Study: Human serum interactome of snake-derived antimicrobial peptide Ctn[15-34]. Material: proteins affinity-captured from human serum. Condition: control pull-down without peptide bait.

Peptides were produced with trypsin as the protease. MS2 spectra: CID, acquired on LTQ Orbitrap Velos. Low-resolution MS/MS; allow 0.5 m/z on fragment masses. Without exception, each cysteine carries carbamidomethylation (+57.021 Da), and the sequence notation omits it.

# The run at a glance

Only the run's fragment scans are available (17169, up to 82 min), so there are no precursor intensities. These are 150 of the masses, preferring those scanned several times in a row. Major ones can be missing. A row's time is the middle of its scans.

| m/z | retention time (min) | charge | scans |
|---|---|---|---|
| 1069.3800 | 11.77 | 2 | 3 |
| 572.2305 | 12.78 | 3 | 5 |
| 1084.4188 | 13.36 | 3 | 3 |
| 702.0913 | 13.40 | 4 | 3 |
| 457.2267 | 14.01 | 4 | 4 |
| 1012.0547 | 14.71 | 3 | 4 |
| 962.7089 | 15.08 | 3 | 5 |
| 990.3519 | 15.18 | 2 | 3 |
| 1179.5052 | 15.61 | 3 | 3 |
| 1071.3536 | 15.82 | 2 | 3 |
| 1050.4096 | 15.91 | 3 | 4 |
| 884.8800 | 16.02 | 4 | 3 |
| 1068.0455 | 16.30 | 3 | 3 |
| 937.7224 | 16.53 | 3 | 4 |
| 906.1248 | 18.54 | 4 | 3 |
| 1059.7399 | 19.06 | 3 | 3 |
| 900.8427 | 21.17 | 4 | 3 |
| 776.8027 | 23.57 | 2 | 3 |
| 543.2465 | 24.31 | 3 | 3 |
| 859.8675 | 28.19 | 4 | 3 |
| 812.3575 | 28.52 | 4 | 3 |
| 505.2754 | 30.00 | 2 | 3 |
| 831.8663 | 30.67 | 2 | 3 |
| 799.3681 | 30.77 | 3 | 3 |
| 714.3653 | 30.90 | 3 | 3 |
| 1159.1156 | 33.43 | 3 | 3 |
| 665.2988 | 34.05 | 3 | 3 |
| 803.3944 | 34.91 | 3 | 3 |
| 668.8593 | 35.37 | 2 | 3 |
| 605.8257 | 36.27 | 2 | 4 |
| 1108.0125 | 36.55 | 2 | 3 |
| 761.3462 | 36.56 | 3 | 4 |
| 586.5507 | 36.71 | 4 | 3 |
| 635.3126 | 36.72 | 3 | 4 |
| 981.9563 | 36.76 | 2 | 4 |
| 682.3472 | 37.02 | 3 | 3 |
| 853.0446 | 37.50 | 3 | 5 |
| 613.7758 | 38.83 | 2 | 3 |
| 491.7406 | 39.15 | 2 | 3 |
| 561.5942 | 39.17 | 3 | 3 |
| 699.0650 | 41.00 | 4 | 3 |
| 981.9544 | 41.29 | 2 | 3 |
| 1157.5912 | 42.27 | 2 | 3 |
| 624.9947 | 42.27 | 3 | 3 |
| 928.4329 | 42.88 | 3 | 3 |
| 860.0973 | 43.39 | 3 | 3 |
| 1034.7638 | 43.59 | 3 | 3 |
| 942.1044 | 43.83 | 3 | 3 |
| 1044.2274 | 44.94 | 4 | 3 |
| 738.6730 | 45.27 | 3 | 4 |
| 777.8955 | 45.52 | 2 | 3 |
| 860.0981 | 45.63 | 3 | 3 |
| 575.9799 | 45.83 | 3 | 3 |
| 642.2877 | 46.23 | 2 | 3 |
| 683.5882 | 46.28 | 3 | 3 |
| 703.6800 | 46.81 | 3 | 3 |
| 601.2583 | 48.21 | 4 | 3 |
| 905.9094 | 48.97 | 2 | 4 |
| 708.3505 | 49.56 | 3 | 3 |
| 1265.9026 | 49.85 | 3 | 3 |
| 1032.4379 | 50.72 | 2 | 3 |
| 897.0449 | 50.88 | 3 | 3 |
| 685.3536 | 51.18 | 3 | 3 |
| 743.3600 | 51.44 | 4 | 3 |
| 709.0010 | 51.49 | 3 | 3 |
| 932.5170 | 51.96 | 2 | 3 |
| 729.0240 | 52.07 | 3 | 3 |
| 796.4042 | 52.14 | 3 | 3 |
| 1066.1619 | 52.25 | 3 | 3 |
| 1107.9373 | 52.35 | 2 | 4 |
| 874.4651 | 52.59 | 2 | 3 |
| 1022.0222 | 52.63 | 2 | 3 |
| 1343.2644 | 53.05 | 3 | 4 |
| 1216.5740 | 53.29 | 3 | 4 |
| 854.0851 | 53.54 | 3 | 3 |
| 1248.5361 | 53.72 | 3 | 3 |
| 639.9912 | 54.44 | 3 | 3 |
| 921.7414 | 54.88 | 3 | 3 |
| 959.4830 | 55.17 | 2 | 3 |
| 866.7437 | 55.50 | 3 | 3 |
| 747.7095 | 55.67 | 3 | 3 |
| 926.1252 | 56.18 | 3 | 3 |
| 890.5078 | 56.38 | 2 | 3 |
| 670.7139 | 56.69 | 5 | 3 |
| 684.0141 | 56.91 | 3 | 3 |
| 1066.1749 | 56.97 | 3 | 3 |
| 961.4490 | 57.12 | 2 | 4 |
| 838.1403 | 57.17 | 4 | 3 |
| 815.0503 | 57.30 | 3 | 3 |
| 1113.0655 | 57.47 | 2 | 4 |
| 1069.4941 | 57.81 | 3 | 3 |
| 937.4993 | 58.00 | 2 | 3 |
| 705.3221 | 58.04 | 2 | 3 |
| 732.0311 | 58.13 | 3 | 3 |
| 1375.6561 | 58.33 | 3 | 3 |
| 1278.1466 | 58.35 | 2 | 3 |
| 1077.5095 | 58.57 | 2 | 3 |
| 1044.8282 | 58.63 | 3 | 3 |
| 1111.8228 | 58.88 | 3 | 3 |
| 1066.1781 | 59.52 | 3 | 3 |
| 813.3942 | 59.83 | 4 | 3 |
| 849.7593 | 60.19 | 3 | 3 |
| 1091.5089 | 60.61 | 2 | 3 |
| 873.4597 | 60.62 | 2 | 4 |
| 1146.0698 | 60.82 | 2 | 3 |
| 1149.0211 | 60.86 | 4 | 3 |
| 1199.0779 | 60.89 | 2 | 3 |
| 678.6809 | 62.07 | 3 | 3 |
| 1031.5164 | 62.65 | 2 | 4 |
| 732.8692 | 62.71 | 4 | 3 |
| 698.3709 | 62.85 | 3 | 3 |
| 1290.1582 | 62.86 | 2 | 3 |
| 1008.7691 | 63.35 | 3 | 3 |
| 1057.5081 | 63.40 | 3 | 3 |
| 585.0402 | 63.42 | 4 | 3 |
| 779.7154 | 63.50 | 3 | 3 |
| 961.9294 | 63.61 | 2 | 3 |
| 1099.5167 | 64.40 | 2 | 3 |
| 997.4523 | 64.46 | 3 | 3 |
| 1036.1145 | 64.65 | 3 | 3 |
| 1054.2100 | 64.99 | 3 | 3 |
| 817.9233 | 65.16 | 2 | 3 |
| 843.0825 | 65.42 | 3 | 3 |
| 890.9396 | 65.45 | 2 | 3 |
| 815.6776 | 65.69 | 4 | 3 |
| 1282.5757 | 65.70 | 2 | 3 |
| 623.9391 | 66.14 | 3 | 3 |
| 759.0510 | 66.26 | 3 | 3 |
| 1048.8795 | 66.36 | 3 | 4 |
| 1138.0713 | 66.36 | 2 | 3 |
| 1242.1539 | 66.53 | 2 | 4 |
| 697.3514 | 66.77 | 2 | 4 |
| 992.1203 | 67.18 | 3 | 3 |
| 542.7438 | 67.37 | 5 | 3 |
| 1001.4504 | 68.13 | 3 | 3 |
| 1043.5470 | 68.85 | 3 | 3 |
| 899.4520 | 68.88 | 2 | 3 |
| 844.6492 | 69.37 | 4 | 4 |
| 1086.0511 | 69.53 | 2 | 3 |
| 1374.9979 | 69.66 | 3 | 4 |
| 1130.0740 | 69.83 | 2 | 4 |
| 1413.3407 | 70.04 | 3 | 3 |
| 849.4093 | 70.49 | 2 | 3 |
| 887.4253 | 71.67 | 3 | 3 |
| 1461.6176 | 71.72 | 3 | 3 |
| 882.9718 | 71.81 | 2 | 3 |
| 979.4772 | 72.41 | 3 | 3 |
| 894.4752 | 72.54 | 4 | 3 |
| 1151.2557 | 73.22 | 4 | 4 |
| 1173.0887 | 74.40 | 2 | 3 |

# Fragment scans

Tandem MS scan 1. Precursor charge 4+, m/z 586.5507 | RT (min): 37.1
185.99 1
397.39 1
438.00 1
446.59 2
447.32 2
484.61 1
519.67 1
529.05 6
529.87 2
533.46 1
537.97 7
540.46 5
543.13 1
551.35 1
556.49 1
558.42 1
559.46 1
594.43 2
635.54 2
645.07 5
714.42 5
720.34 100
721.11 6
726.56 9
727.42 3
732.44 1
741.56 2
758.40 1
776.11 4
Labelled peaks: y18+++ at 720.34, y12++ at 726.56, y9++ at 537.97, y11++ at 645.07, b8++ at 446.59
Match: GQPREPQVYTLPPSREEMTK, fairly high, 90%

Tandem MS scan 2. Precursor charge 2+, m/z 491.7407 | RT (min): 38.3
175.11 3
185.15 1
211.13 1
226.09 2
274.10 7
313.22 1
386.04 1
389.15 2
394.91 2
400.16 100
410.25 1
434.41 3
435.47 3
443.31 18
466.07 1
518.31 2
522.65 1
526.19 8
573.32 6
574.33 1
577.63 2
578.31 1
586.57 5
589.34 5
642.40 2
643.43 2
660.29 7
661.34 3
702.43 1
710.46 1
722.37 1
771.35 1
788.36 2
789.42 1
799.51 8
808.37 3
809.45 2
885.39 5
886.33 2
Labelled peaks: y7++ at 443.31, y5 at 660.29, y4 at 573.32, y7 at 885.39, y1 at 175.11, y5 M+1 at 661.34, b7 at 808.37, y6 at 788.36, y5-H2O at 642.40, y7 M+1 at 886.33, y4 M+1 at 574.33, y6 M+1 at 789.42
Match: PPQSPWDR, high, 99%

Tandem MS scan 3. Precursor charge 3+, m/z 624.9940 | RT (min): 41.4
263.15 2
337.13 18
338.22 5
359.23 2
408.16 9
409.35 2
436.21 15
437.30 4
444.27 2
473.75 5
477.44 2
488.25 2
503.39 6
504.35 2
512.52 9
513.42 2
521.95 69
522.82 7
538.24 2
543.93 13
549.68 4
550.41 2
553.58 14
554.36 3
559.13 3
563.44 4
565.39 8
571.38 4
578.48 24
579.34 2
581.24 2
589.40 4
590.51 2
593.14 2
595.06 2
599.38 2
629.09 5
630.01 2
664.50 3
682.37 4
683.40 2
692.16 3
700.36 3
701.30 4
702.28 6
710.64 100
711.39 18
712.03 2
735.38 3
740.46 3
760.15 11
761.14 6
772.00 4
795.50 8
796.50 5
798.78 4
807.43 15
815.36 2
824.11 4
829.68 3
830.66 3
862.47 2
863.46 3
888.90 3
Labelled peaks: y12++ at 710.64, y9++ at 521.95, y10++ at 578.48, b3-H2O at 337.13, b4-H2O at 436.21, y13++ at 760.15, y14++ at 824.11, b6-H2O at 700.36
Match: EPQVYTLPPSRDELTK, high, 99%

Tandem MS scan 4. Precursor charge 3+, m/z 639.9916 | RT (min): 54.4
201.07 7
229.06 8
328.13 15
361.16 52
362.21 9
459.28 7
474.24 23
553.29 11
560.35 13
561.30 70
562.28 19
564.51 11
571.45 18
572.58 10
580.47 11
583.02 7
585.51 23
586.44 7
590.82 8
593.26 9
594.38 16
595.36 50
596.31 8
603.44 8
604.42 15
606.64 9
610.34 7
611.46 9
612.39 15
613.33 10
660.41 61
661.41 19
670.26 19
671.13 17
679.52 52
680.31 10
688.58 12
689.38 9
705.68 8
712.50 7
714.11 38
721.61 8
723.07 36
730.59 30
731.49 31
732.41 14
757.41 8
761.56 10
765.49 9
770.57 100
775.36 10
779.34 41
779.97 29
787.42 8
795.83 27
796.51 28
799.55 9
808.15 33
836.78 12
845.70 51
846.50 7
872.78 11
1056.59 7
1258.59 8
Labelled peaks: b15-H2O++ at 770.57, y5 at 561.30, y6 at 660.41, b13++ at 679.52, y3 at 361.16, y16++ at 845.70, b15++ at 779.34, b14-H2O++ at 714.11, b14++ at 723.07, b16++ at 808.15, y7 at 731.49, y14++ at 730.59, y15++ at 795.83, b11-H2O++ at 585.51, y4 at 474.24, y5 M+1 at 562.28, b6-H2O or b13-H2O++ at 670.26, y6 M+1 at 661.41, b11++ at 594.38, b3 at 328.13, y7 M+1 at 732.41, b5 at 560.35, b17++ at 872.78, b7 at 775.36, y3 M+1 at 362.21, b12 at 1258.59, b2 at 229.06, y14-H2O++ at 721.61, b7-H2O at 757.41, a2 at 201.07, b10-H2O at 1056.59, b4 at 459.28
Match: DIVMTQSPDSLAVSLGER, high, 99%

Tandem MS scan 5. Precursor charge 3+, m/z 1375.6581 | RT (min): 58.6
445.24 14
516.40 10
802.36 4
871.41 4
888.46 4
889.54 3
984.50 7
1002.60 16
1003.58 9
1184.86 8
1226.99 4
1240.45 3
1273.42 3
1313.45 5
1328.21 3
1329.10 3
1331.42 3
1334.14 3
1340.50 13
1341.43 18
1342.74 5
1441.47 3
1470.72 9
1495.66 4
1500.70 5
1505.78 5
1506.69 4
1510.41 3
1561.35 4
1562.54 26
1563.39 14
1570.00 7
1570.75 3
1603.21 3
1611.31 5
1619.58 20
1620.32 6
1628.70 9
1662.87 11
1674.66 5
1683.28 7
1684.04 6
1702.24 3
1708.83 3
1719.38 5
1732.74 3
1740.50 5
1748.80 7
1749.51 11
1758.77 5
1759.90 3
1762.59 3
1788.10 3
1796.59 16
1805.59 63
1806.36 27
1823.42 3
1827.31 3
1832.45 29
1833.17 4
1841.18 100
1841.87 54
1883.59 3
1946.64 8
Labelled peaks: b31++ at 1841.18, b30++ at 1805.59, b27++ at 1619.58, b12 at 1341.43, b9 at 1002.60, b30-H2O++ at 1796.59, y4 at 445.24, y5 at 516.40, y14 at 1628.70, b13 at 1470.72, b9 M+1 at 1003.58, b20++ at 1184.86, b9-H2O at 984.50, b29++ at 1748.80, b26++ at 1570.00, b28++ at 1683.28, y13 at 1500.70, b25++ at 1505.78, y8 at 888.46, b7 at 802.36, b24++ at 1441.47, b15-H2O at 1708.83
Match: ESQDKTLSLPELEQQQEQQQEQQQEQVQMLAPLES, high, 99%

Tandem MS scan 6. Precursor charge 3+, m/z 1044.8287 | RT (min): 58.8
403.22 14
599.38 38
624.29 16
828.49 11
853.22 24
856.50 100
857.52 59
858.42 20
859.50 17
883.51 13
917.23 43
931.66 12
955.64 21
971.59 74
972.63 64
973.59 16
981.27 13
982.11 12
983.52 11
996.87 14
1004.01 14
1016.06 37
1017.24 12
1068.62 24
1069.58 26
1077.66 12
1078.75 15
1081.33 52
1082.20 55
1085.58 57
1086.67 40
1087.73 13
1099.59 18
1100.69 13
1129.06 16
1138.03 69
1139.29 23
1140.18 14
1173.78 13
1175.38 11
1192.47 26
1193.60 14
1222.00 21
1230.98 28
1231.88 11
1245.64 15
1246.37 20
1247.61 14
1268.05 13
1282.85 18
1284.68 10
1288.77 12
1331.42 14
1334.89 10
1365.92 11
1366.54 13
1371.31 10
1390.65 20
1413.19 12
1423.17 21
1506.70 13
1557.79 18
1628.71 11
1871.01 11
Labelled peaks: y7 at 856.50, y8 at 971.59, y20++ at 1138.03, y7 M+1 at 857.52, b9 at 1085.58, y19++ at 1081.33, y16++ at 917.23, b9 M+1 at 1086.67, y5 at 599.38, y21++ at 1230.98, b9-NH3 at 1068.62, y15++ at 853.22, b20++ at 1139.29, y12 at 1390.65, y9 at 1099.59, y3 at 403.22, y23++ at 1331.42, y9 M+1 at 1100.69, y17++ at 981.27, b22++ at 1268.05, b25-H2O++ at 1413.19, b24++ at 1365.92
Match: LQETSNWLLSQQQADGSFQDPCPVLDR, high, 99%

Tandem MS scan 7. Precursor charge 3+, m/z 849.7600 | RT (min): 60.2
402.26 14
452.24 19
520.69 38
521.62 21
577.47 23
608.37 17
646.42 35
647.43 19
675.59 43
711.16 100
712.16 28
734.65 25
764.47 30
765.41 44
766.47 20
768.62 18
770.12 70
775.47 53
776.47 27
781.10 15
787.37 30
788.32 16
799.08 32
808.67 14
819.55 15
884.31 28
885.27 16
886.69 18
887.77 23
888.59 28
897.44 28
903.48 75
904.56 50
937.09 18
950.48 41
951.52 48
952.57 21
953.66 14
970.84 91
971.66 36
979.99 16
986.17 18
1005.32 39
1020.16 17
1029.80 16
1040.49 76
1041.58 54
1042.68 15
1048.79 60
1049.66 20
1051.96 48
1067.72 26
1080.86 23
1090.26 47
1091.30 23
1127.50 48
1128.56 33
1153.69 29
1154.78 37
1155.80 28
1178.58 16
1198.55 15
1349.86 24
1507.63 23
Labelled peaks: y13++ at 711.16, y17++ at 970.84, y9 at 1040.49, y8 at 903.48, y21+++ at 770.12, y19++ at 1048.79, y9 M+1 at 1041.58, y7 at 775.47, y8 M+1 at 904.56, b10 at 1127.50, b17++ at 951.52, y12++ at 675.59, y21++ at 1154.78, y6 at 646.42, b10 M+1 at 1128.56, y10 at 1153.69, y16++ at 897.44, y7 M+1 at 776.47, y12 at 1349.86, b14 at 1507.63, y10++ at 577.47, b4 at 452.24, y6 M+1 at 647.43, y14++ at 768.62, b6 at 608.37, y18++ at 1020.16, b11 at 1198.55, y4 at 402.26
Match: [Gln->pyro-Glu]-QKPDGVFQEDAPVIHQEMIGGLR, high, 99%

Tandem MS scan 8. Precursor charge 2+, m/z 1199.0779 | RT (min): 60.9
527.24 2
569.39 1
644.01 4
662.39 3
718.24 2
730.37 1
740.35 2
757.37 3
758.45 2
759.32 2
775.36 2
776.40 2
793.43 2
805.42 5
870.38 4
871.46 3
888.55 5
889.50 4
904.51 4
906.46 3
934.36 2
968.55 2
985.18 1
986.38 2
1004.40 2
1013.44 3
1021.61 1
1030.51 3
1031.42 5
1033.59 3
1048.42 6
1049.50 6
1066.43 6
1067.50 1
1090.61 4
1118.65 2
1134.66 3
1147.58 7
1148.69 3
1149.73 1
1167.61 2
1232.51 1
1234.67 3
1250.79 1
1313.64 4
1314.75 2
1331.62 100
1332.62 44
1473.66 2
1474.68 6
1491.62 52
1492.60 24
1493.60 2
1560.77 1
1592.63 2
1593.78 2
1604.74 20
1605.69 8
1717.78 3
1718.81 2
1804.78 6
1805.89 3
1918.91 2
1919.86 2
Labelled peaks: y13 at 1331.62, y14 at 1491.62, y13 M+1 at 1332.62, y14 M+1 at 1492.60, y15 at 1604.74, y15 M+1 at 1605.69, y11 at 1147.58, b9-H2O at 1048.42, y17 at 1804.78, b9 at 1066.43, y14-NH3 at 1474.68, y7 at 805.42, b8-H2O at 888.55, y8 at 904.51, y10 at 1090.61, y13-H2O at 1313.64, y11 M+1 at 1148.69, y16 at 1717.78, y21++ at 1134.66, y12 at 1234.67, b8 at 906.46, y17 M+1 at 1805.89, b7-H2O at 775.36, y16 M+1 at 1718.81, y6 at 718.24, y14-H2O at 1473.66, y18 at 1918.91, y13-H2O M+1 at 1314.75, b9 M+1 at 1067.50, b11-H2O at 1232.51
Match: ETTFNSLLCPSGGEVSEELSLK, high, 99%

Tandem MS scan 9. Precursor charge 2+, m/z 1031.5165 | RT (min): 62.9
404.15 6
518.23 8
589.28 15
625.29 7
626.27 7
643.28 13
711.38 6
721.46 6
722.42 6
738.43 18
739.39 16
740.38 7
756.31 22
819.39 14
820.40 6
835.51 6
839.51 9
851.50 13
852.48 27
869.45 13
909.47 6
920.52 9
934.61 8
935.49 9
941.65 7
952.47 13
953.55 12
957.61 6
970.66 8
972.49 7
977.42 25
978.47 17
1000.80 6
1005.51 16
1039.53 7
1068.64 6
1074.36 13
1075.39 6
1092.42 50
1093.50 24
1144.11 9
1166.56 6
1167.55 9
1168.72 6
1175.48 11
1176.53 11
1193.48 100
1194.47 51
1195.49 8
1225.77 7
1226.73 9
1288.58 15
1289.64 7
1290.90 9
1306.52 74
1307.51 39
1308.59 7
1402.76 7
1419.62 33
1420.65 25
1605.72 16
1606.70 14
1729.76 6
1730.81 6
Labelled peaks: y11 at 1193.48, y12 at 1306.52, y11 M+1 at 1194.47, y10 at 1092.42, y12 M+1 at 1307.51, y13 at 1419.62, b7-NH3 at 852.48, y13 M+1 at 1420.65, y9 at 977.42, y10 M+1 at 1093.50, b6 at 756.31, b6-H2O at 738.43, y9 M+1 at 978.47, y14 at 1605.72, y5 at 589.28, y12-H2O at 1288.58, y7 at 819.39, y14 M+1 at 1606.70, b7 at 869.45, b5 at 643.28, y10-H2O at 1074.36, b7-H2O at 851.50, b8-H2O at 952.47, y11-NH3 at 1176.53, y11-H2O at 1175.48, y8 at 920.52, y4 at 518.23, b8 at 970.66, y13-NH3 at 1402.76, y12-H2O M+1 at 1289.64, b5-H2O at 625.29, b16 M+1 at 1730.81, b16 at 1729.76, y7 M+1 at 820.40, y3 at 404.15
Match: INTQWLLTS[Formyl]GTTEANAWK, medium, 75% / INTQWLLTSGT[Formyl]TEANAWK, very low, 10%
Too few site-determining ions to place the modification firmly.

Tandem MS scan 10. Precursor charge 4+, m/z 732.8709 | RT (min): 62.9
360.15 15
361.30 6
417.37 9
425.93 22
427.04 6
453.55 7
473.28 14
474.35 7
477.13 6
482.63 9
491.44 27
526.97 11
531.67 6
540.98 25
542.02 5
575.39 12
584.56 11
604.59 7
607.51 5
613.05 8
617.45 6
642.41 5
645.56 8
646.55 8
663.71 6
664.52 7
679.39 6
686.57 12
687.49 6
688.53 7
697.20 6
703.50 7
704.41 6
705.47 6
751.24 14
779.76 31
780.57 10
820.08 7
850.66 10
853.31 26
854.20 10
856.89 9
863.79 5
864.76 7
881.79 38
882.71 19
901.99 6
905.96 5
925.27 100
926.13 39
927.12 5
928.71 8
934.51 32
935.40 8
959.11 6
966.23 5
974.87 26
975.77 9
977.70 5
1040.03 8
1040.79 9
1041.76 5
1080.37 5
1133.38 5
Labelled peaks: y16++ at 925.27, y15++ at 881.79, y25+++ at 934.51, y13++ at 779.76, b9++ at 491.44, y17++ at 974.87, y14++ at 853.31, b10++ at 540.98, b8++ or y7++ at 425.93, y12++ at 751.24, b13++ at 686.57, b11++ at 584.56, y7 at 850.66, b19++ or y18++ at 1040.03, b16++ at 820.08, b6 at 664.52, b7-H2O at 703.50, y6-NH3 at 705.47, y5 at 607.51, y20++ at 1133.38
Match: KPDVSHGEMVSGFGPIYNYKDTIVFK, high, 99%

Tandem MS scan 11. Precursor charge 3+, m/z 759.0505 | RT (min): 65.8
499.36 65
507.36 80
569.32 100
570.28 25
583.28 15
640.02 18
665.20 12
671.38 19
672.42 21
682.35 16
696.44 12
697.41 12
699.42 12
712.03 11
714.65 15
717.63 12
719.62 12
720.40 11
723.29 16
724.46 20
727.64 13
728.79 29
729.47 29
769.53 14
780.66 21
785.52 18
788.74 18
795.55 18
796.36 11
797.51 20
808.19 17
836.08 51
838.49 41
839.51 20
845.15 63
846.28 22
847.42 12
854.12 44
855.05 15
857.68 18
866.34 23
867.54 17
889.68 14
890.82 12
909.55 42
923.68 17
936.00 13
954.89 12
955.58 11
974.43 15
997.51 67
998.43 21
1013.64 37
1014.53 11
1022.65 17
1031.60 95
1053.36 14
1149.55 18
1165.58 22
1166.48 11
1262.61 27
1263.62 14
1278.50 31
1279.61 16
Labelled peaks: y5 at 569.32, y9++ at 507.36, b17-H2O++ at 845.15, b17++ at 854.12, y9 at 1013.64, b13 at 1262.61, y5 M+1 at 570.28, b16++ at 797.51, b12 at 1149.55, y17++ at 923.68, y6 at 682.35, b13 M+1 at 1263.62, y7 at 769.53, y9 M+1 at 1014.53
Match: GTEAAGAMFLEAIPM[Oxidation]SIPPEVK, low, 60% / GTEAAGAM[Oxidation]FLEAIPMSIPPEVK, very low, 30%
Too few site-determining ions to place the modification firmly.

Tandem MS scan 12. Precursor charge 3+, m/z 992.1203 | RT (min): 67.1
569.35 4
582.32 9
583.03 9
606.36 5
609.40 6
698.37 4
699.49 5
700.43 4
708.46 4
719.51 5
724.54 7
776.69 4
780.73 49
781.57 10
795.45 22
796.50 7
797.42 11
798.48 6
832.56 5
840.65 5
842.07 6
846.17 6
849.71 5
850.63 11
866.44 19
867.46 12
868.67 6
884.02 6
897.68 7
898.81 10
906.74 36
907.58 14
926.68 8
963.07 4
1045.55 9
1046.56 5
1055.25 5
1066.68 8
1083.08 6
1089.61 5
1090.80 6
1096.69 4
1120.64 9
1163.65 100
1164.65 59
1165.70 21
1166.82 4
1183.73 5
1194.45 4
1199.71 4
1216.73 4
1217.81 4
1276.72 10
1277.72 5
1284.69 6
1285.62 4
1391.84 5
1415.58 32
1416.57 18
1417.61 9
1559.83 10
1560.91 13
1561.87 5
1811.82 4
Labelled peaks: y11 at 1163.65, y11 M+1 at 1164.65, y15++ at 780.73, b16++ at 906.74, b12 at 1415.58, y7 at 795.45, y8 at 866.44, b12 M+1 at 1416.57, y8 M+1 at 867.46, b7 at 797.42, y15 at 1559.83, y12 at 1276.72, y11++ at 582.32, y10 at 1066.68, y7 M+1 at 796.50, y6 at 724.54, y16++ at 846.17, b11 at 1284.69, y5 at 609.40, b7 M+1 at 798.48, y13 at 1391.84, y20++ at 1089.61, b22++ at 1183.73, b19++ at 1055.25, y12 M+1 at 1277.72, b6 at 698.37, b11 M+1 at 1285.62, b16 at 1811.82, b12++ at 708.46, b5 at 569.35
Match: SHCIAEVENDEMPADLPSLAADFVESK, high, 99%

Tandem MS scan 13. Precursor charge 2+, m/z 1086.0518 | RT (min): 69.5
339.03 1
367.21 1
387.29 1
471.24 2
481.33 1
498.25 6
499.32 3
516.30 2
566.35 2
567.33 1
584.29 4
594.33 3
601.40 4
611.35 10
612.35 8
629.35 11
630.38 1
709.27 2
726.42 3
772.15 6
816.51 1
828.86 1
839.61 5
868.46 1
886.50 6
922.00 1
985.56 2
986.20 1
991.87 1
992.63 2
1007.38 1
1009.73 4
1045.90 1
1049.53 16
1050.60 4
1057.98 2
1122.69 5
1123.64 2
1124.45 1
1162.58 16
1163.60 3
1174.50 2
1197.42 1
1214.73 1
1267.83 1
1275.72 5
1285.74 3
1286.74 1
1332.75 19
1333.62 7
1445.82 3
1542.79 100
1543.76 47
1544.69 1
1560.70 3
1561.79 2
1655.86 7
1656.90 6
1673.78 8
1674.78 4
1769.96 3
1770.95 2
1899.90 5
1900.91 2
Labelled peaks: y13 at 1542.79, y13 M+1 at 1543.76, y11 at 1332.75, y9 at 1162.58, y8 at 1049.53, b6 at 629.35, y5 or b6-H2O at 611.35, b15 at 1673.78, y11 M+1 at 1333.62, y13++ at 772.15, y7 at 886.50, y10 at 1275.72, b11 at 1122.69, b17 at 1899.90, b8 at 839.61, b15 M+1 at 1674.78, b10 at 1009.73, y8 M+1 at 1050.60, a6 at 601.40, b14 at 1560.70, y9 M+1 at 1163.60, b12 at 1285.74, y5-NH3 at 594.33, y15 at 1769.96, b17 M+1 at 1900.91, b5 at 516.30, b14 M+1 at 1561.79, b11 M+1 at 1123.64, b6 M+1 at 630.38, b12 M+1 at 1286.74
Match: SAGWNIPIGLLYCDLPEPR, high, 99%

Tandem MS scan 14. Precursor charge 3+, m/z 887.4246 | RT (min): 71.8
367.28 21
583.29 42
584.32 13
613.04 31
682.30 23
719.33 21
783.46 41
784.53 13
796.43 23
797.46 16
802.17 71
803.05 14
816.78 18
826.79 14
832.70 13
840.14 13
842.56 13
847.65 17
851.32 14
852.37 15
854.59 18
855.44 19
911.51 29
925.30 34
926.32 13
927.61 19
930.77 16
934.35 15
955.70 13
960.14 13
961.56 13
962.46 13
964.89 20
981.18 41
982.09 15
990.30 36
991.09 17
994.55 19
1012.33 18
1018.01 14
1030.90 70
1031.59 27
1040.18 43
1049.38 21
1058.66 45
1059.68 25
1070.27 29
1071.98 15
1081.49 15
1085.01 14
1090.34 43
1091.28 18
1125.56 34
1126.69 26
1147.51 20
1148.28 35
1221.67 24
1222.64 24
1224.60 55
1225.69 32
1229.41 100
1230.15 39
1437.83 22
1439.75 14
Labelled peaks: b21++ at 1229.41, b14++ at 802.17, b11 at 1224.60, y9 at 1058.66, b19++ at 1090.34, y5 at 583.29, y7 at 783.46, b17-H2O++ at 981.18, b17++ at 990.30, b8 at 925.30, b10 at 1125.56, b11 M+1 at 1225.69, b11++ at 613.04, y8 at 911.51, b10 M+1 at 1126.69, y9 M+1 at 1059.68, y10 at 1221.67, y6 at 682.30, b7 at 796.43, y3 at 367.28, y12++ at 719.33, b20++ at 1147.51, b9-H2O at 994.55, b9 at 1012.33, y21+++ at 826.79, b13 at 1439.75, y7 M+1 at 784.53, y5 M+1 at 584.32, b8 M+1 at 926.32
Match: [Gln->pyro-Glu]-QAKEPCVESLVSQYFQTVTDYGK, high, 99%

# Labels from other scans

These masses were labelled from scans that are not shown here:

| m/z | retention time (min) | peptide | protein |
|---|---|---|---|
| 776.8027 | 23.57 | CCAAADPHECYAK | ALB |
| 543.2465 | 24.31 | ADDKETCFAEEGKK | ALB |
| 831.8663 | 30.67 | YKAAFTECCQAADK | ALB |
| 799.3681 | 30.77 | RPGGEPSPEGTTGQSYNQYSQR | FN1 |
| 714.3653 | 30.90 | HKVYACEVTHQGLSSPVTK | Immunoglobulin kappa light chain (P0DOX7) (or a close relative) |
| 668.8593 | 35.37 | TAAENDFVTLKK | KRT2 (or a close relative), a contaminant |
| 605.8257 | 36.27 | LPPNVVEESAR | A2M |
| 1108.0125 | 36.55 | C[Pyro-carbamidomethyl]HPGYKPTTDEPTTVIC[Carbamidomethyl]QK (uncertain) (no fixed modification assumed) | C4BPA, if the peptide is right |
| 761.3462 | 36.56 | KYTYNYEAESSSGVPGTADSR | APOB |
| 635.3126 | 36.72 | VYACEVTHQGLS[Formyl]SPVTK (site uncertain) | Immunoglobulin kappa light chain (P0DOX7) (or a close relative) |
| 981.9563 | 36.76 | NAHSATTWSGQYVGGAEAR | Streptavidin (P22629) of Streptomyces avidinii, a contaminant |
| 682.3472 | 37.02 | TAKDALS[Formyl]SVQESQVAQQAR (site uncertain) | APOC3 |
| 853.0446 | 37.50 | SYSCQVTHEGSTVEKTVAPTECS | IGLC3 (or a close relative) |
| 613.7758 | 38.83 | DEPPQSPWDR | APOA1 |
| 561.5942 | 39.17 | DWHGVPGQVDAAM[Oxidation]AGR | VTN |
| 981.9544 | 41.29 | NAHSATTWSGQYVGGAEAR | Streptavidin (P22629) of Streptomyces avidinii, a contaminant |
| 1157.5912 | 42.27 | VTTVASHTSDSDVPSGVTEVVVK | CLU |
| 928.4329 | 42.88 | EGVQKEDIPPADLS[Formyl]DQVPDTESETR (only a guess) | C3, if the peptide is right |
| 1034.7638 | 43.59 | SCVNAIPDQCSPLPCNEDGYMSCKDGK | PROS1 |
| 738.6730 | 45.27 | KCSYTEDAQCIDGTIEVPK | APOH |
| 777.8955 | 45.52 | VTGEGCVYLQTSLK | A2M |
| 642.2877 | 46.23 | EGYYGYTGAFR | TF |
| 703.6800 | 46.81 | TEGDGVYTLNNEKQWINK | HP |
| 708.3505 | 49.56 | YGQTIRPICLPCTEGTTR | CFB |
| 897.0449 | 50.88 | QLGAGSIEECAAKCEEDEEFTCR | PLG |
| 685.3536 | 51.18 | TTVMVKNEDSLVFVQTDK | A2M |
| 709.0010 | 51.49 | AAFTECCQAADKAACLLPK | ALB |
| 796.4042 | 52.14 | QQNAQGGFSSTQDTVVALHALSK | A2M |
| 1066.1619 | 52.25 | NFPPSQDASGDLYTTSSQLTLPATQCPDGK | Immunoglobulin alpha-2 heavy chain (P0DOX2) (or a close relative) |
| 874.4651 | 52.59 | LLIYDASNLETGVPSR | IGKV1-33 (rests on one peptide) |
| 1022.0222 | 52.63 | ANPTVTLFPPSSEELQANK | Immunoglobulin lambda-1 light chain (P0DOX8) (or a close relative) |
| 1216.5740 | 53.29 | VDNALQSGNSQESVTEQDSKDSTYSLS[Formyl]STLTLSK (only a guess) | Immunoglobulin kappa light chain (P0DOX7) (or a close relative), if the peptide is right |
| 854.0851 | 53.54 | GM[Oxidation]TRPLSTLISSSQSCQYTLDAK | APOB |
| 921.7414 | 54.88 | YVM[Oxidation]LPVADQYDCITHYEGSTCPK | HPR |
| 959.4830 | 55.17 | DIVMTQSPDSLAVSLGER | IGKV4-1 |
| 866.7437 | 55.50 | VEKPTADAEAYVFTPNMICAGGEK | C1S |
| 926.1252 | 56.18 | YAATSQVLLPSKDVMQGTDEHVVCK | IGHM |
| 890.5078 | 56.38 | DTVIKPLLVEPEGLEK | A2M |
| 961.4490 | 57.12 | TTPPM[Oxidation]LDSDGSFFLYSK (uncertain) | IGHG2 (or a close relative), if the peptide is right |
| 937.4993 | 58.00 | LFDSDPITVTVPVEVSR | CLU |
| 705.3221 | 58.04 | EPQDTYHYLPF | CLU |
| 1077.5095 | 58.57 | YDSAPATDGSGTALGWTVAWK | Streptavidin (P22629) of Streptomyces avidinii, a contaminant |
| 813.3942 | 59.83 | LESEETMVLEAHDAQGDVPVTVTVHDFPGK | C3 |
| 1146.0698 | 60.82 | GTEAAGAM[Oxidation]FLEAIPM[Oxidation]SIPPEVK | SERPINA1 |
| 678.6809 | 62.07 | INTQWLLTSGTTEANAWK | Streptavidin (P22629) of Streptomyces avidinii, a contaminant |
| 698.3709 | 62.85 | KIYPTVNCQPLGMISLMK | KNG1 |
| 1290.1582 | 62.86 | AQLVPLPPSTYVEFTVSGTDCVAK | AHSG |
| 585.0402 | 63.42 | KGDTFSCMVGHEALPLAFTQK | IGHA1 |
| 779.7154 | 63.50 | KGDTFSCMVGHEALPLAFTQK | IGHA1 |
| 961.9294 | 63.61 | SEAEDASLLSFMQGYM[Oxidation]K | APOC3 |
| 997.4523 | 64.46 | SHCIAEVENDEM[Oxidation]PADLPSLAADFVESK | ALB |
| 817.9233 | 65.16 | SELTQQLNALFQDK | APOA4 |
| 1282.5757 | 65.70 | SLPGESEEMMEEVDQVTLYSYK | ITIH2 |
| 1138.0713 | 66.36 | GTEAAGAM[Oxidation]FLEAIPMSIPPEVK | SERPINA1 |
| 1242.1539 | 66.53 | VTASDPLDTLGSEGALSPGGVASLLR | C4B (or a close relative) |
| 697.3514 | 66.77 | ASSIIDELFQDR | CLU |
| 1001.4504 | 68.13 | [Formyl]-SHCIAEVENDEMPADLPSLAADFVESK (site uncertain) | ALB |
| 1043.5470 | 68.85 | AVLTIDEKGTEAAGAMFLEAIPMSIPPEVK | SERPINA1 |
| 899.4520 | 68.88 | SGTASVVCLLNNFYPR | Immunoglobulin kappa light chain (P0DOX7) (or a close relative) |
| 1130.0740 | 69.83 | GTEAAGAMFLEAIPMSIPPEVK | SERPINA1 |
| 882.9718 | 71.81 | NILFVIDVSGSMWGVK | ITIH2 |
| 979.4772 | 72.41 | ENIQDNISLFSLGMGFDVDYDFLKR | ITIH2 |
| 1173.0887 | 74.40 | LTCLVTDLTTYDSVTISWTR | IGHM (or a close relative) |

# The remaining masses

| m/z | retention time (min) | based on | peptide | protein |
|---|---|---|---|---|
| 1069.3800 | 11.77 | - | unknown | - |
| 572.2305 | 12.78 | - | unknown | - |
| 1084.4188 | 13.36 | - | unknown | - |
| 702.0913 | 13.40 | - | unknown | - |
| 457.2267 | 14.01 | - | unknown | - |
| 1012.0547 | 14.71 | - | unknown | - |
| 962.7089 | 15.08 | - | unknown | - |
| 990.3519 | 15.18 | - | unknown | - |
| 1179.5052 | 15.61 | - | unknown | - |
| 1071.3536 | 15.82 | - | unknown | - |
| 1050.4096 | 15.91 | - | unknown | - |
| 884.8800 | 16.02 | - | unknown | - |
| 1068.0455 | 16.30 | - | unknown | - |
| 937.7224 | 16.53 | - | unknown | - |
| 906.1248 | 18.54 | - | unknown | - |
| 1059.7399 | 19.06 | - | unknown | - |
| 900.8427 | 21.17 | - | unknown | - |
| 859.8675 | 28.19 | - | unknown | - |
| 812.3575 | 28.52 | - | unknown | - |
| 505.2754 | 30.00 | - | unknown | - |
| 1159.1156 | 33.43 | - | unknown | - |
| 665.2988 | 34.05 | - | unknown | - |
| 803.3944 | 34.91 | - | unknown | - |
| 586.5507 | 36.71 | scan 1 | GQPREPQVYTLPPSREEMTK | IGHG2 (or a close relative) |
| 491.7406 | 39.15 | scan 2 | PPQSPWDR | APOA1 |
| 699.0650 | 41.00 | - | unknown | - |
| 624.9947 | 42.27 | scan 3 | EPQVYTLPPSRDELTK | Immunoglobulin gamma-1 heavy chain (P0DOX5) (or a close relative) |
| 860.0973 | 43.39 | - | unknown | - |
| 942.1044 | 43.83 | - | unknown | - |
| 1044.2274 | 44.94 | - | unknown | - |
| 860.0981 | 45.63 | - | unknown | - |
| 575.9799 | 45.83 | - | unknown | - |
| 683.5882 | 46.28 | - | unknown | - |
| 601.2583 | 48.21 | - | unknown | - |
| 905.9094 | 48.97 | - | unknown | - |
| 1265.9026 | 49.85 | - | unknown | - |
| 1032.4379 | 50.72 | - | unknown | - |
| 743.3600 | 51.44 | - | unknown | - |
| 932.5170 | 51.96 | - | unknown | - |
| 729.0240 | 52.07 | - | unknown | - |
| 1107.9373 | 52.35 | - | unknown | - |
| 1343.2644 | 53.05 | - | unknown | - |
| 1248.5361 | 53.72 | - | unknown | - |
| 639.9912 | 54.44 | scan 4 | DIVMTQSPDSLAVSLGER | IGKV4-1 |
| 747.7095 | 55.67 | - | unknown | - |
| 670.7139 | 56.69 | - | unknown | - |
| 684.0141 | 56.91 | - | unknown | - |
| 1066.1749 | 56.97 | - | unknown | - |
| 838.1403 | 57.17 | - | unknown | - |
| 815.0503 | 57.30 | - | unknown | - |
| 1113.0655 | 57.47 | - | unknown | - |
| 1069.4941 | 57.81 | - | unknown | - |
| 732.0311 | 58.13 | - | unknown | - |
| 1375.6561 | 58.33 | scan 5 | ESQDKTLSLPELEQQQEQQQEQQQEQVQMLAPLES | APOA4 |
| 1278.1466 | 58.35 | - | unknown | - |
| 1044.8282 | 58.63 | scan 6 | LQETSNWLLSQQQADGSFQDPCPVLDR | C4A |
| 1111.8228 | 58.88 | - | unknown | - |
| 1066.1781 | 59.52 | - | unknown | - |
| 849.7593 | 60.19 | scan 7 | [Gln->pyro-Glu]-QKPDGVFQEDAPVIHQEMIGGLR | C3 |
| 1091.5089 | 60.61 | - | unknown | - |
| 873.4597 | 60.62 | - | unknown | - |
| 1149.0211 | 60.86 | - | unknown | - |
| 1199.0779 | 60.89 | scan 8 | ETTFNSLLCPSGGEVSEELSLK | A2M |
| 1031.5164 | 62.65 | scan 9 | INTQWLLTS[Formyl]GTTEANAWK (site uncertain) | Streptavidin (P22629) of Streptomyces avidinii, a contaminant |
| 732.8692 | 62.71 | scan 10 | KPDVSHGEMVSGFGPIYNYKDTIVFK | C4BPA |
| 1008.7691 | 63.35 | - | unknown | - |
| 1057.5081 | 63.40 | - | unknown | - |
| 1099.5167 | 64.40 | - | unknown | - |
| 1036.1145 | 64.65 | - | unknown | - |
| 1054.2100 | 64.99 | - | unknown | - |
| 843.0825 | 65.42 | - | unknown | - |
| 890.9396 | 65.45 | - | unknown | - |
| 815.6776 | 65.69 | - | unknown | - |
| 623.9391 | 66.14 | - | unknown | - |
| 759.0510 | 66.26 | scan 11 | GTEAAGAMFLEAIPM[Oxidation]SIPPEVK (site uncertain) | SERPINA1 |
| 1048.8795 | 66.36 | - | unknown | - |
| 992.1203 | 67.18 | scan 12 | SHCIAEVENDEMPADLPSLAADFVESK | ALB |
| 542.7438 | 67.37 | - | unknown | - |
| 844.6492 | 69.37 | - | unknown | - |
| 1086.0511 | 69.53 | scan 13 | SAGWNIPIGLLYCDLPEPR | TF |
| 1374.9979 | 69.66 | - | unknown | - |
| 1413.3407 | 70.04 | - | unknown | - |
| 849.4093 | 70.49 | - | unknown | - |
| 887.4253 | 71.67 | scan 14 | [Gln->pyro-Glu]-QAKEPCVESLVSQYFQTVTDYGK | APOA2 |
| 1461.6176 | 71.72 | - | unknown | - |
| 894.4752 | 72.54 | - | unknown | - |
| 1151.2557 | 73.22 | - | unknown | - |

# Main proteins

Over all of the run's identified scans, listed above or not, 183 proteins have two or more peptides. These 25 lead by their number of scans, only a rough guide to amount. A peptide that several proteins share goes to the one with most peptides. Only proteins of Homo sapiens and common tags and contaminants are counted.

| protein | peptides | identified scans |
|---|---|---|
| Complement C3 (C3, P01024) | 140 | 362 |
| Albumin (ALB, P02768) | 88 | 300 |
| Alpha-2-macroglobulin (A2M, P01023) | 74 | 229 |
| Haptoglobin (HP, P00738) | 56 | 177 |
| Apolipoprotein B-100 (APOB, P04114) | 100 | 158 |
| Trypsin (P00761, Sus scrofa), a common contaminant | 33 | 156 |
| Apolipoprotein A-I (APOA1, P02647) | 48 | 151 |
| Clusterin (CLU, P10909) | 34 | 142 |
| Immunoglobulin kappa light chain (P0DOX7) | 27 | 125 |
| Inter-alpha-trypsin inhibitor heavy chain H2 (ITIH2, P19823) | 46 | 120 |
| Immunoglobulin heavy constant mu (IGHM, P01871) | 36 | 120 |
| Streptavidin (P22629, Streptomyces avidinii), a common contaminant | 28 | 110 |
| Keratin, type II cytoskeletal 1 (KRT1, P04264), a common contaminant | 50 | 105 |
| Complement factor H (CFH, P08603) | 55 | 104 |
| Serotransferrin (TF, P02787) | 45 | 91 |
| Apolipoprotein A-IV (APOA4, P06727) | 51 | 89 |
| Keratin, type I cytoskeletal 10 (KRT10, P13645), a common contaminant | 37 | 89 |
| Immunoglobulin gamma-1 heavy chain (P0DOX5) | 28 | 77 |
| C4b-binding protein alpha chain (C4BPA, P04003) | 25 | 77 |
| Complement C4-B (C4B, P0C0L5) | 44 | 76 |
| Inter-alpha-trypsin inhibitor heavy chain H1 (ITIH1, P19827) | 36 | 71 |
| Plasminogen (PLG, P00747) | 39 | 67 |
| Immunoglobulin heavy constant alpha 1 (IGHA1, P01876) | 20 | 67 |
| Apolipoprotein E (APOE, P02649) | 36 | 66 |
| Immunoglobulin lambda constant 3 (IGLC3, P0DOY3) | 18 | 64 |